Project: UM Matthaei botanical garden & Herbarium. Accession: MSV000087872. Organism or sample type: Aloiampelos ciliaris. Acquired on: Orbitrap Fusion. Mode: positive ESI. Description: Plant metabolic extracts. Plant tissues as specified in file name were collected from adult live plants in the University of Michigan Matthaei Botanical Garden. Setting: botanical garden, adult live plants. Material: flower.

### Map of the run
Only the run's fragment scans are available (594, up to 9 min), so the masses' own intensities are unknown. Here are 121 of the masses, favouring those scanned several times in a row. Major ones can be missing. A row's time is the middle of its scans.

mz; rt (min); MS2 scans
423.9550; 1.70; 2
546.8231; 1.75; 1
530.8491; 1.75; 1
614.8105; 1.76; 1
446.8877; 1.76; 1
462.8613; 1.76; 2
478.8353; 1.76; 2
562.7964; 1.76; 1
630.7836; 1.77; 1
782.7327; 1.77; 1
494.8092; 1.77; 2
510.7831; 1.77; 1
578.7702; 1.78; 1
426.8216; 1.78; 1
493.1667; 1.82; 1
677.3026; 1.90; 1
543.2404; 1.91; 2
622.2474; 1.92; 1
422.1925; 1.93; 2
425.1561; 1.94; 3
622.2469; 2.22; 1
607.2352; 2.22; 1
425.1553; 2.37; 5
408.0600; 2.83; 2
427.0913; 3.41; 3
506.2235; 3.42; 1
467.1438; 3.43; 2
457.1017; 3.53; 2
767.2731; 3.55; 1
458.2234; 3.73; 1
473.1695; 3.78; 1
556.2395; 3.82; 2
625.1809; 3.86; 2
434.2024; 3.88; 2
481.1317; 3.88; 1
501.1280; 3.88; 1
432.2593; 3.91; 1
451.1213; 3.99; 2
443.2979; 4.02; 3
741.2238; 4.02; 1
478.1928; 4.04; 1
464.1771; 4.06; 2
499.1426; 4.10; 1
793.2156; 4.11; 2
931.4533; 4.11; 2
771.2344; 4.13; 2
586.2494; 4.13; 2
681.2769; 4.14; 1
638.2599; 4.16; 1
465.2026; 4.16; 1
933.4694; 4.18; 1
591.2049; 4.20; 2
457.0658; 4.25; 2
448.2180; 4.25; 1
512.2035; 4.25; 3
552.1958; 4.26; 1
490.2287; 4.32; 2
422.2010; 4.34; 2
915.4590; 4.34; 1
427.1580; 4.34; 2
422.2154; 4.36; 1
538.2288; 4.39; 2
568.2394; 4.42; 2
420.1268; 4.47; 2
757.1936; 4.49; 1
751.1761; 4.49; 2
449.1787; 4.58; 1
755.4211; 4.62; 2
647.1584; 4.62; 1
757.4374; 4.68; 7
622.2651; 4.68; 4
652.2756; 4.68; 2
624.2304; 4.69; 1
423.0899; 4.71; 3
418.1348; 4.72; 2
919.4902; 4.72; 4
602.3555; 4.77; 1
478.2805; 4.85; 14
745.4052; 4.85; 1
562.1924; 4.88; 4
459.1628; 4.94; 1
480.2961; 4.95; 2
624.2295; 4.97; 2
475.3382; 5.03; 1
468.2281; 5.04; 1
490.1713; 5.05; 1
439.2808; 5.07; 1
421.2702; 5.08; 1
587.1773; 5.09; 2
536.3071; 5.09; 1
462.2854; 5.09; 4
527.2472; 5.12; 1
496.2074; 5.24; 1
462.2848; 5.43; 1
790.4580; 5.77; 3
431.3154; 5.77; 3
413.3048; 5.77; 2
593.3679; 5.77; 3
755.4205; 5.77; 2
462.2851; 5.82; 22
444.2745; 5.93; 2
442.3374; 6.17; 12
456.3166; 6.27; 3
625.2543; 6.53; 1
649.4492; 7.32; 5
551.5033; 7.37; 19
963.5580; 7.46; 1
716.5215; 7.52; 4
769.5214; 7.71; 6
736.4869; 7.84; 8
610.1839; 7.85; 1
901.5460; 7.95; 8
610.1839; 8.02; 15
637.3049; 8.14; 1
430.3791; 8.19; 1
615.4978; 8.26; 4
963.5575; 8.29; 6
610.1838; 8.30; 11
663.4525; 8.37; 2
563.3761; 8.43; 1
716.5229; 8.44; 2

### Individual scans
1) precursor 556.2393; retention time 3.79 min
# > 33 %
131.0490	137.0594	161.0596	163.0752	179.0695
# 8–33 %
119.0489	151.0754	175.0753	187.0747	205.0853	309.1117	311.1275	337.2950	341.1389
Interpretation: [M+NH4]+ of C26H34O12; a weak lead is COc1cc(C(OC2OC(CO)C(O)C(O)C2O)C(CO)Oc2ccc(C=CCO)cc2OC)ccc1O or something close to it. (p = 0.53).
Assigned peaks:
  119.0489 C8H7O+
  131.0490 C9H7O+
  137.0594 C8H9O2+
  151.0754 C9H11O2+
  161.0596 C10H9O2+
  163.0752 C10H11O2+
  175.0753 C11H11O2+
  179.0695 C10H11O3+
  187.0747 C12H11O2+
  205.0853 C12H13O3+

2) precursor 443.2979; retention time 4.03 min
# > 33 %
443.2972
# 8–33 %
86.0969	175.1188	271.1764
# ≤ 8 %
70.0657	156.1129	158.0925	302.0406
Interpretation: C20H39N6O5+; most likely C20H38N6O5 as [M+H]+. No structure assigned. (p = 0.99).
Candidates for C20H38N6O5 [M+H]+, with the chance of each:
  0.10 Leupeptin acid, CC(=O)NC(CC(C)C)C(=O)NC(CC(C)C)C(=O)NC(CCCN=C(N)N)C(=O)O
  0.90 something else
Assigned peaks:
  70.0657 C4H8N+
  86.0969 C5H12N+
  156.1129 C7H14N3O+
  158.0925 C6H12N3O2+
  175.1188 C6H15N4O2+
  271.1764 C12H23N4O3+ (C8H16N2O2 lost)
  443.2972 C20H39N6O5+ (precursor)

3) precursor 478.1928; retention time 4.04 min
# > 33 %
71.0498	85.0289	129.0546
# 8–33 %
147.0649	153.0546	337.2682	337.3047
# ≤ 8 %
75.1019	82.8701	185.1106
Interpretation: Level 3: C20H28O12 | [M+NH4]+ | COC(=O)c1ccccc1OC1OC(CO)C(O)C(O)C1OC1OC(C)C(O)C(O)C1O or isomer.
Assigned peaks:
  71.0498 C4H7O+
  85.0289 C4H5O2+
  129.0546 C6H9O3+
  147.0649 C6H11O4+
  153.0546 C8H9O3+

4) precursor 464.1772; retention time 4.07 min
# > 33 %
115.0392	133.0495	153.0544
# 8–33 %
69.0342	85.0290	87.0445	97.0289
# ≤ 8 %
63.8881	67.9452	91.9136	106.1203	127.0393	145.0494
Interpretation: Level 3: C19H26O12 | [M+NH4]+ | Gaultherin or isomer | C(=O)(OC)c1ccccc1OC1OC(COC2OCC(O)C(O)C2O)C(O)C(O)C1O.
Assigned peaks:
  69.0342 C4H5O+
  85.0290 C4H5O2+
  87.0445 C4H7O2+
  97.0289 C5H5O2+
  115.0392 C5H7O3+
  127.0393 C6H7O3+
  133.0495 C5H9O4+
  145.0494 C6H9O4+
  153.0544 C8H9O3+

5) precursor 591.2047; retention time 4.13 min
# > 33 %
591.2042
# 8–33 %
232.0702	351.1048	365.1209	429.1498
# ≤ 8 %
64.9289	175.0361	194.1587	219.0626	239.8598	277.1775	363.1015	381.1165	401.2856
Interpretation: [M+Na]+ of C27H36O13; a weak lead is Citrusin B, COc1cc(C(O)C(CO)Oc2c(OC)cc(C=CCO)cc2OC)ccc1OC1OC(CO)C(O)C(O)C1O or something close to it. (p = 0.60). Class: Lignan glycosides.
Assigned peaks:
  175.0361 C8H8NaO3+
  219.0626 C10H12NaO4+
  232.0702 C11H13NaO4+•
  277.1775 C15H26NaO3+
  351.1048 C15H20NaO8+
  365.1209 C16H22NaO8+
  591.2042 C27H36NaO13+ (precursor)

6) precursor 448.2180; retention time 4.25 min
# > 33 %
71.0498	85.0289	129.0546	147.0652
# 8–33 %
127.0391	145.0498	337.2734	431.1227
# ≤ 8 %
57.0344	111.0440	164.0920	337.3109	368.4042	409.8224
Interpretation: [M+NH4]+ of C20H30O10; a weak lead is CC1OC(OC2C(O)C(CO)OC(OCCc3ccccc3)C2O)C(O)C(O)C1O or something close to it. (p = 0.52). Class: Organooxygen compounds.
Assigned peaks:
  57.0344 C3H5O+
  71.0498 C4H7O+
  85.0289 C4H5O2+
  111.0440 C6H7O2+
  127.0391 C6H7O3+
  129.0546 C6H9O3+
  145.0498 C6H9O4+
  147.0652 C6H11O4+
  164.0920 C6H14NO4+

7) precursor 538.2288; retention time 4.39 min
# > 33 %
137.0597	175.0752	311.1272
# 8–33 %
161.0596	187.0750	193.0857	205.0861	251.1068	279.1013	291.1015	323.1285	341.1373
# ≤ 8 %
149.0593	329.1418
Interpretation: Formula C26H32O11, ion [M+NH4]+. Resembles Dehydrodiconiferyl alcohol 4-O-beta-D-glucopyranoside (COc1cc(C2Oc3c(OC)cc(C=CCO)cc3C2CO)ccc1OC1OC(CO)C(O)C(O)C1O) but not peak for peak; possibly an isomer.
Assigned peaks:
  137.0597 C8H9O2+
  149.0593 C9H9O2+
  161.0596 C10H9O2+
  175.0752 C11H11O2+
  187.0750 C12H11O2+
  193.0857 C11H13O3+
  205.0861 C12H13O3+
  251.1068 C17H15O2+
  279.1013 C18H15O3+
  291.1015 C19H15O3+
  311.1272 C19H19O4+
  341.1373 C20H21O5+ (C6H15NO6 lost)

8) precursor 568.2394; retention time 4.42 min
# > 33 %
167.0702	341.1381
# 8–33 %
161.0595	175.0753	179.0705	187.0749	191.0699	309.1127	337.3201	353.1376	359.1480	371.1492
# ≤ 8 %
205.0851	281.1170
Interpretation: [M+NH4]+ of C27H34O12; a weak lead is Scorzonoside, COc1cc(C2Oc3c(OC)cc(C=CCO)cc3C2CO)cc(OC)c1OC1OC(CO)C(O)C(O)C1O or something close to it. (p = 0.52).
Candidates for C27H34O12 [M+NH4]+, with the chance of each:
  0.13 Scorzonoside, COc1cc(C2Oc3c(OC)cc(C=CCO)cc3C2CO)cc(OC)c1OC1OC(CO)C(O)C(O)C1O
  0.04 COc1cc(C2Oc3c(OC)cc(C=CCO)cc3C2COC2OC(CO)C(O)C(O)C2O)cc(OC)c1O
  0.83 something else
Assigned peaks:
  161.0595 C10H9O2+
  167.0702 C9H11O3+
  175.0753 C11H11O2+
  179.0705 C10H11O3+
  187.0749 C12H11O2+
  191.0699 C11H11O3+
  205.0851 C12H13O3+
  281.1170 C18H17O3+
  309.1127 C19H17O4+
  341.1381 C20H21O5+
  359.1480 C20H23O6+
  371.1492 C21H23O6+ (C6H15NO6 lost)

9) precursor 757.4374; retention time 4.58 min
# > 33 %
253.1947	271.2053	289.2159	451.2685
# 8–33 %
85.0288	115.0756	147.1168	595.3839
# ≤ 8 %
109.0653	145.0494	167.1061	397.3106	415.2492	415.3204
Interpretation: C39H65O14+; most likely C39H64O14 as [M+H]+. No structure assigned. (p = 0.96). Class: Steroids and steroid derivatives.
Assigned peaks:
  85.0288 C4H5O2+
  109.0653 C7H9O+
  115.0756 C6H11O2+
  145.0494 C6H9O4+
  147.1168 C11H15+
  167.1061 C10H15O2+
  253.1947 C19H25+
  271.2053 C19H27O+
  289.2159 C19H29O2+
  397.3106 C27H41O2+
  415.2492 C25H35O5+
  415.3204 C27H43O3+
  451.2685 C25H39O7+
  595.3839 C33H55O9+ (C6H10O5 lost)

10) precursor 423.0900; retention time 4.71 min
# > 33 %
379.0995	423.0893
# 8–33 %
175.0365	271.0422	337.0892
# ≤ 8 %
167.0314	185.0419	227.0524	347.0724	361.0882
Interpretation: C17H20NaO11+; most likely C17H20O11 as [M+Na]+. No structure assigned. (p = 0.99). Class: Organooxygen compounds.
Candidates for C17H20O11 [M+Na]+, with the chance of each:
  0.21 COC(=O)c1ccccc1OC1OC(COC(=O)CC(=O)O)C(O)C(O)C1O (in silico)
  0.79 something else
Assigned peaks:
  175.0365 C8H8NaO3+
  227.0524 C8H12NaO6+ (C9H8O5 lost)
  271.0422 C9H12NaO8+ (C8H8O3 lost)
  337.0892 C14H18NaO8+ (C3H2O3 lost)
  379.0995 C16H20NaO9+ (CO2 lost)
  423.0893 C17H20NaO11+ (precursor)

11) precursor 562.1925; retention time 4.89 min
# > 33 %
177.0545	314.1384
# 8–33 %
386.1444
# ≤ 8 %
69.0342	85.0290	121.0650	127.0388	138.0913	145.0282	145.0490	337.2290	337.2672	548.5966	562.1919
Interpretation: C27H32NO12+; most likely C27H31NO12 as [M+H]+. No structure assigned. (p = 0.99).
Assigned peaks:
  121.0650 C8H9O+
  127.0388 C6H7O3+
  138.0913 C8H12NO+
  145.0282 C9H5O2+
  177.0545 C10H9O3+
  314.1384 C18H20NO4+
  386.1444 C17H24NO9+ (C10H8O3 lost)
  562.1919 C27H32NO12+ (precursor)

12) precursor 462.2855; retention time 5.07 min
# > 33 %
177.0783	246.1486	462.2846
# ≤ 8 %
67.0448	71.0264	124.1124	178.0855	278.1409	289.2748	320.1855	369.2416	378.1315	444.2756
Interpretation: Ion C26H40NO6+; neutral C26H39NO6, RDBE 8; structure open.
Assigned peaks:
  177.0783 C10H11NO2+•
  246.1486 C15H20NO2+
  444.2756 C26H38NO5+ (H2O lost)
  462.2846 C26H40NO6+ (precursor)

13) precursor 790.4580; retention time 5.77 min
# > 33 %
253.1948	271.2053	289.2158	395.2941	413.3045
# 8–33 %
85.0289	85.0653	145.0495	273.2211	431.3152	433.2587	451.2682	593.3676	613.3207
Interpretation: C39H68NO15+; most likely C39H64O15 as [M+NH4]+. No structure assigned. (p = 1.00).
Assigned peaks:
  85.0289 C4H5O2+
  85.0653 C5H9O+
  145.0495 C6H9O4+
  253.1948 C19H25+
  271.2053 C19H27O+
  273.2211 C19H29O+
  289.2158 C19H29O2+
  395.2941 C27H39O2+
  413.3045 C27H41O3+
  431.3152 C27H43O4+
  433.2587 C25H37O6+
  451.2682 C25H39O7+
  593.3676 C33H53O9+ (C6H15NO6 lost)
  613.3207 C31H49O12+ (C8H19NO3 lost)

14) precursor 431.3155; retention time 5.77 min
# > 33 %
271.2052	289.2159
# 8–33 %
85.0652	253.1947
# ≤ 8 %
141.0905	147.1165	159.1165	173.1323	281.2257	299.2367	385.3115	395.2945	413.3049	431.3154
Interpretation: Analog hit: Chlorogenin | CC1CCC2(OC1)OC1CC3C4CC(O)C5CC(O)CCC5(C)C4CCC3(C)C1C2C | [M+H]+ | delta -2.0157 | -H2. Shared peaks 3, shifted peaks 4. That gives C27H42O4 ([M+H]+). Probably two fewer hydrogens (one more ring or double bond); the site is not known. The formula is firmer than the structure.
Assigned peaks:
  159.1165 C12H15+
  253.1947 C19H25+ (C8H18O4 lost)
  271.2052 C19H27O+ (C8H16O3 lost)
  281.2257 C21H29+ (C6H14O4 lost)
  289.2159 C19H29O2+ (C8H14O2 lost)
  299.2367 C21H31O+ (C6H12O3 lost)
  395.2945 C27H39O2+ (2 H2O lost)
  413.3049 C27H41O3+ (H2O lost)
  431.3154 C27H43O4+ (precursor)

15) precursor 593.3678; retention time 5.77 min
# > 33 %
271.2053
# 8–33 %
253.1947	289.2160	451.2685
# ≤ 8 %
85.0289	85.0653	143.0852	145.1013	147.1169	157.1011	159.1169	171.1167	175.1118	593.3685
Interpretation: C33H53O9+; most likely C33H52O9 as [M+H]+. No structure assigned. (p = 0.98).
Assigned peaks:
  253.1947 C19H25+
  271.2053 C19H27O+
  289.2160 C19H29O2+
  451.2685 C25H39O7+ (C8H14O2 lost)
  593.3685 C33H53O9+ (precursor)

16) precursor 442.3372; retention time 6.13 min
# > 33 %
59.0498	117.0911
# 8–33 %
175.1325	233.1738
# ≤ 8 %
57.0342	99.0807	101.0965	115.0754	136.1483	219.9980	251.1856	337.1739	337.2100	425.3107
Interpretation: [M+NH4]+ of C21H44O8, probably PPG (7), CC(O)COC(C)COC(C)COC(C)COC(C)COC(C)COC(C)CO. (p = 0.86). Class: Organooxygen compounds.
Candidates for C21H44O8 [M+NH4]+, with the chance of each:
  0.86 PPG (7), CC(O)COC(C)COC(C)COC(C)COC(C)COC(C)COC(C)CO
  0.03 CC(O)COCC(C)OCC(C)OCC(C)OCC(C)OCC(C)OCC(C)O
  0.11 something else
Assigned peaks:
  57.0342 C3H5O+
  59.0498 C3H7O+
  117.0911 C6H13O2+
  175.1325 C9H19O3+
  233.1738 C12H25O4+
  425.3107 C21H45O8+ (NH3 lost)

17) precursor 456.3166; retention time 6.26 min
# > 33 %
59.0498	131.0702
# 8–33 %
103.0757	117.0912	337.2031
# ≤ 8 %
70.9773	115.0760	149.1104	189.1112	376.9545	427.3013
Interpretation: C21H46NO9+; most likely C21H42O9 as [M+NH4]+. No structure assigned. (p = 0.99).
Candidates for C21H42O9 [M+NH4]+, with the chance of each:
  0.15 CC(O)COC(C)COC(C)COC(C)COC(C)COC(C)COC(C)C(=O)O (in silico)
  0.05 CC(O)COC(C)COC(C)COC(C)COC(C)COC(C)COCCC(=O)O
  0.80 something else
Assigned peaks:
  59.0498 C3H7O+
  103.0757 C5H11O2+
  117.0912 C6H13O2+
  131.0702 C6H11O3+

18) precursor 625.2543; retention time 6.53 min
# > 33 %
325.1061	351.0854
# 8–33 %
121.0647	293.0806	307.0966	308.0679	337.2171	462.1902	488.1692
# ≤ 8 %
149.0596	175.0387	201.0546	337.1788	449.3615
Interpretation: Likely Grossamide or its isomer, COc1cc(C2Oc3c(OC)cc(C=CC(=O)NCCc4ccc(O)cc4)cc3C2C(=O)NCCc2ccc(O)cc2)ccc1O or a close isomer (C36H36N2O8, [M+H]+). (p = 0.85).
Candidates for C36H36N2O8 [M+H]+, with the chance of each:
  0.36 Grossamide or its isomer, COc1cc(C2Oc3c(OC)cc(C=CC(=O)NCCc4ccc(O)cc4)cc3C2C(=O)NCCc2ccc(O)cc2)ccc1O
  0.05 COc1cc(C=C(C(=O)NCCc2ccc(O)cc2)C(=Cc2ccc(O)c(OC)c2)C(=O)NCCc2ccc(O)cc2)ccc1O
  0.03 COc1cc(O)cc(C2Oc3c(OC)cc(C=CC(=O)NCCc4ccc(O)cc4)cc3C2C(=O)NCCc2ccc(O)cc2)c1
  0.56 something else
Assigned peaks:
  121.0647 C8H9O+
  149.0596 C9H9O2+
  175.0387 C10H7O3+
  201.0546 C12H9O3+
  293.0806 C18H13O4+
  307.0966 C19H15O4+
  325.1061 C19H17O5+
  337.1788 C22H25O3+
  337.2171 C23H29O2+
  351.0854 C20H15O6+
  462.1902 C27H28NO6+ (C9H9NO2 lost)
  488.1692 C28H26NO7+ (C8H11NO lost)

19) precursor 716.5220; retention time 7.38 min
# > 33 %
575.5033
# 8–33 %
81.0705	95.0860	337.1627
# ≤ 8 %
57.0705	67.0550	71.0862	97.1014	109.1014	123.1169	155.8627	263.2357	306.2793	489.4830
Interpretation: Level 3: PE 34:2 | C39H74NO8P | [M+H]+. Sum composition; the individual chains are not resolved.
Assigned peaks:
  57.0705 C4H9+
  67.0550 C5H7+
  71.0862 C5H11+
  81.0705 C6H9+
  95.0860 C7H11+
  97.1014 C7H13+
  109.1014 C8H13+
  123.1169 C9H15+
  306.2793 C20H36NO+
  575.5033 C37H67O4+ (C2H8NO4P lost)

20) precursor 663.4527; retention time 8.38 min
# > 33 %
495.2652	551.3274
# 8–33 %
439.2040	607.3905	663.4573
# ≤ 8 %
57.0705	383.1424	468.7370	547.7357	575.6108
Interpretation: Neutral formula C42H63O4P ([M+H]+); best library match Tris(2,4-di-tert-butylphenyl)phosphate, SMILES CC(C)(C)c1ccc(OP(=O)(Oc2ccc(C(C)(C)C)cc2C(C)(C)C)Oc2ccc(C(C)(C)C)cc2C(C)(C)C)c(C(C)(C)C)c1. Regioisomers cannot be ruled out by MS2.
Assigned peaks:
  383.1424 C22H24O4P+
  439.2040 C26H32O4P+
  495.2652 C30H40O4P+ (C12H24 lost)
  551.3274 C34H48O4P+ (C8H16 lost)
  607.3905 C38H56O4P+ (C4H8 lost)
  663.4573 C42H64O4P+ (precursor)

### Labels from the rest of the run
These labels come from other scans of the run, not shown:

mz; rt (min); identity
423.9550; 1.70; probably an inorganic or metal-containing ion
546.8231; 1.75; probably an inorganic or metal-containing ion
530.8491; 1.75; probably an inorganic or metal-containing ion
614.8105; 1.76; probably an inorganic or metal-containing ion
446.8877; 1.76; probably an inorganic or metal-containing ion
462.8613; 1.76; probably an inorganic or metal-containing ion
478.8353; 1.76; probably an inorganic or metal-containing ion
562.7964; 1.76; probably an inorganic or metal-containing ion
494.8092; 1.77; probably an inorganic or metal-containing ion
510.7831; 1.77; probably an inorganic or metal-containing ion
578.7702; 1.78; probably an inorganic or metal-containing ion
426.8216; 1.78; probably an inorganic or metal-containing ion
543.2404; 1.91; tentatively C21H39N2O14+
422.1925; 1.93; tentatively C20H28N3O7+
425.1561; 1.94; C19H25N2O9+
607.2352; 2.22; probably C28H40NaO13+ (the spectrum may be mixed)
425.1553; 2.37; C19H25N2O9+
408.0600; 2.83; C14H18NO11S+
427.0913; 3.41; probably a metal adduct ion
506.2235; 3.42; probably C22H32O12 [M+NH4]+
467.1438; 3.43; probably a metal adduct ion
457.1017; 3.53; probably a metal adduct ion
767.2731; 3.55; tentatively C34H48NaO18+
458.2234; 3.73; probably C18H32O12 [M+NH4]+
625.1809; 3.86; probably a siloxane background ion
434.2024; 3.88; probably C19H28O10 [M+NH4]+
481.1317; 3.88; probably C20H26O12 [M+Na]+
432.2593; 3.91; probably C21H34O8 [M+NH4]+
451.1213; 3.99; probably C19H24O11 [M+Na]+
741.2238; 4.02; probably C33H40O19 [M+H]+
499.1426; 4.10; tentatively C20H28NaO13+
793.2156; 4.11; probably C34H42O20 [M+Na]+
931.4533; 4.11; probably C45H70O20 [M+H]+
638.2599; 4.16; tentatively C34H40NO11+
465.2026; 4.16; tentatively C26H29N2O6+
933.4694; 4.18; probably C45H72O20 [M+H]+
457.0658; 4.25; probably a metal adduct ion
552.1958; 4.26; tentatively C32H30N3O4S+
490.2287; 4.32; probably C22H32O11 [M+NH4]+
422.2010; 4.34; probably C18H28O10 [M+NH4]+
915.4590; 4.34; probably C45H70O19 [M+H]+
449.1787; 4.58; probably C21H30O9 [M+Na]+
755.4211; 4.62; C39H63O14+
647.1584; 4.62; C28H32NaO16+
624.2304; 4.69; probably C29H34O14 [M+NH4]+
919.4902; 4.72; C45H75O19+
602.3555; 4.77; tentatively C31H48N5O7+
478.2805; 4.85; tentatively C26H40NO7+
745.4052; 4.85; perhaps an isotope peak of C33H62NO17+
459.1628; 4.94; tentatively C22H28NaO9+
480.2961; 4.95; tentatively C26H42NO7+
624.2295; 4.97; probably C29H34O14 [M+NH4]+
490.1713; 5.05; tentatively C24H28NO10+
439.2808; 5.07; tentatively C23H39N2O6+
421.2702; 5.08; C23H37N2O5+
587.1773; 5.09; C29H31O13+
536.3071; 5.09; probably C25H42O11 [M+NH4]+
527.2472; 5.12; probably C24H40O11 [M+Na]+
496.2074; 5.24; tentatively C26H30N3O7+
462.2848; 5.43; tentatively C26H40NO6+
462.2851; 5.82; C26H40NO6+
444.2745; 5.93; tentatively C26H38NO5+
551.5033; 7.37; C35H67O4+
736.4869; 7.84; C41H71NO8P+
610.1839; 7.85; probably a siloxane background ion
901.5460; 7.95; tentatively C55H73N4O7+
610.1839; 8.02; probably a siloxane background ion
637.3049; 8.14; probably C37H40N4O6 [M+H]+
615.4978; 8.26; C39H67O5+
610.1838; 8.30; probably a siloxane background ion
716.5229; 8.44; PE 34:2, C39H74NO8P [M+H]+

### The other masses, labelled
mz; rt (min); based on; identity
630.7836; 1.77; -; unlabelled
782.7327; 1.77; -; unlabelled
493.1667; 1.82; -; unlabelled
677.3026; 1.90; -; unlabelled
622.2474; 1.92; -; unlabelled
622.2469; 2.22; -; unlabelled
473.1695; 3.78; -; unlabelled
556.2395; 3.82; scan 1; tentatively COc1cc(C(OC2OC(CO)C(O)C(O)C2O)C(CO)Oc2ccc(C=CCO)cc2OC)ccc1O or an isomer, C26H34O12 [M+NH4]+
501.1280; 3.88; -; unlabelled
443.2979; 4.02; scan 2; probably C20H38N6O5 [M+H]+
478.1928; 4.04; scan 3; tentatively COC(=O)c1ccccc1OC1OC(CO)C(O)C(O)C1OC1OC(C)C(O)C(O)C1O or an isomer, C20H28O12 [M+NH4]+
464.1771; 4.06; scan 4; tentatively Gaultherin or an isomer, C19H26O12 [M+NH4]+
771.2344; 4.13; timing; probably [M+H]+ of the molecule that gives 793.2156 (C34H42O20)
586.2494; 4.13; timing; probably [M+NH4]+ of the molecule that gives 591.2049 (tentatively Citrusin B or an isomer)
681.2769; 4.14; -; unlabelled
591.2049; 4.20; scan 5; tentatively Citrusin B or an isomer, C27H36O13 [M+Na]+
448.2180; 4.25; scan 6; tentatively CC1OC(OC2C(O)C(CO)OC(OCCc3ccccc3)C2O)C(O)C(O)C1O or an isomer, C20H30O10 [M+NH4]+
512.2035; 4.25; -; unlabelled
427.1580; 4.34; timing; probably [M+Na]+ of the molecule that gives 422.2010 (C18H28O10)
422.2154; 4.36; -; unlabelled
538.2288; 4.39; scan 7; tentatively Dehydrodiconiferyl alcohol 4-O-beta-D-glucopyranoside or an isomer, C26H32O11 [M+NH4]+
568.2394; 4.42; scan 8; tentatively Scorzonoside or an isomer, C27H34O12 [M+NH4]+
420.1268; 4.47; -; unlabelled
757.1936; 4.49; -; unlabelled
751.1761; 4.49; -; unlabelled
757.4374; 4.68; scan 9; probably C39H64O14 [M+H]+
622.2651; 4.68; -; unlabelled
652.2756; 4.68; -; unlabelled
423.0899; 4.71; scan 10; probably C17H20O11 [M+Na]+
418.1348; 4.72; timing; probably [M+NH4]+ of the molecule that gives 423.0899 (C17H20O11)
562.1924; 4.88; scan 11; probably C27H31NO12 [M+H]+
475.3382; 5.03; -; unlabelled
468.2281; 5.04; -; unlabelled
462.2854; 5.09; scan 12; C26H40NO6+
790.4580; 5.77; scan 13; probably C39H64O15 [M+NH4]+
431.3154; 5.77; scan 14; probably C27H42O4 [M+H]+
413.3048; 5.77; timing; probably [M+H-H2O]+ of the molecule that gives 431.3154 (C27H42O4)
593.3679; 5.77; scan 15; probably C33H52O9 [M+H]+
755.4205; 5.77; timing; probably [M+H-H2O]+ of the molecule that gives 790.4580 (C39H64O15)
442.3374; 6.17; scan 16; likely PPG (7), C21H44O8 [M+NH4]+, usually a lab contaminant
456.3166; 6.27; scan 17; probably C21H42O9 [M+NH4]+
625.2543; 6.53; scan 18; likely Grossamide or its isomer, C36H36N2O8 [M+H]+
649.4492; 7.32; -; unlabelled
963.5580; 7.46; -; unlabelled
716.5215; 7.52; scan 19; PE 34:2, C39H74NO8P [M+H]+
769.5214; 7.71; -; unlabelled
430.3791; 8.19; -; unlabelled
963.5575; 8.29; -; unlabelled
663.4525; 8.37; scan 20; putatively Tris(2,4-di-tert-butylphenyl)phosphate, C42H63O4P [M+H]+, usually a lab contaminant
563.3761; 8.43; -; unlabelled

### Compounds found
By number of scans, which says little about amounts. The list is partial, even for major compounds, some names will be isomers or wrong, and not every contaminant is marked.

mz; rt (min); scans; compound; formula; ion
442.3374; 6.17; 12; likely PPG (7), usually a lab contaminant; C21H44O8; [M+NH4]+
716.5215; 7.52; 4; PE 34:2; C39H74NO8P; [M+H]+
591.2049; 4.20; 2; tentatively Citrusin B or an isomer; C27H36O13; [M+Na]+
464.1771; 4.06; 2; tentatively Gaultherin or an isomer; C19H26O12; [M+NH4]+
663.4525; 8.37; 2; putatively Tris(2,4-di-tert-butylphenyl)phosphate, usually a lab contaminant; C42H63O4P; [M+H]+
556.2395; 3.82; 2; tentatively COc1cc(C(OC2OC(CO)C(O)C(O)C2O)C(CO)Oc2ccc(C=CCO)cc2OC)ccc1O or an isomer; C26H34O12; [M+NH4]+
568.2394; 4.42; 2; tentatively Scorzonoside or an isomer; C27H34O12; [M+NH4]+
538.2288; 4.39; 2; tentatively Dehydrodiconiferyl alcohol 4-O-beta-D-glucopyranoside or an isomer; C26H32O11; [M+NH4]+
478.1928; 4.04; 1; tentatively COC(=O)c1ccccc1OC1OC(CO)C(O)C(O)C1OC1OC(C)C(O)C(O)C1O or an isomer; C20H28O12; [M+NH4]+
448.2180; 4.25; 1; tentatively CC1OC(OC2C(O)C(CO)OC(OCCc3ccccc3)C2O)C(O)C(O)C1O or an isomer; C20H30O10; [M+NH4]+
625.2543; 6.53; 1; likely Grossamide or its isomer; C36H36N2O8; [M+H]+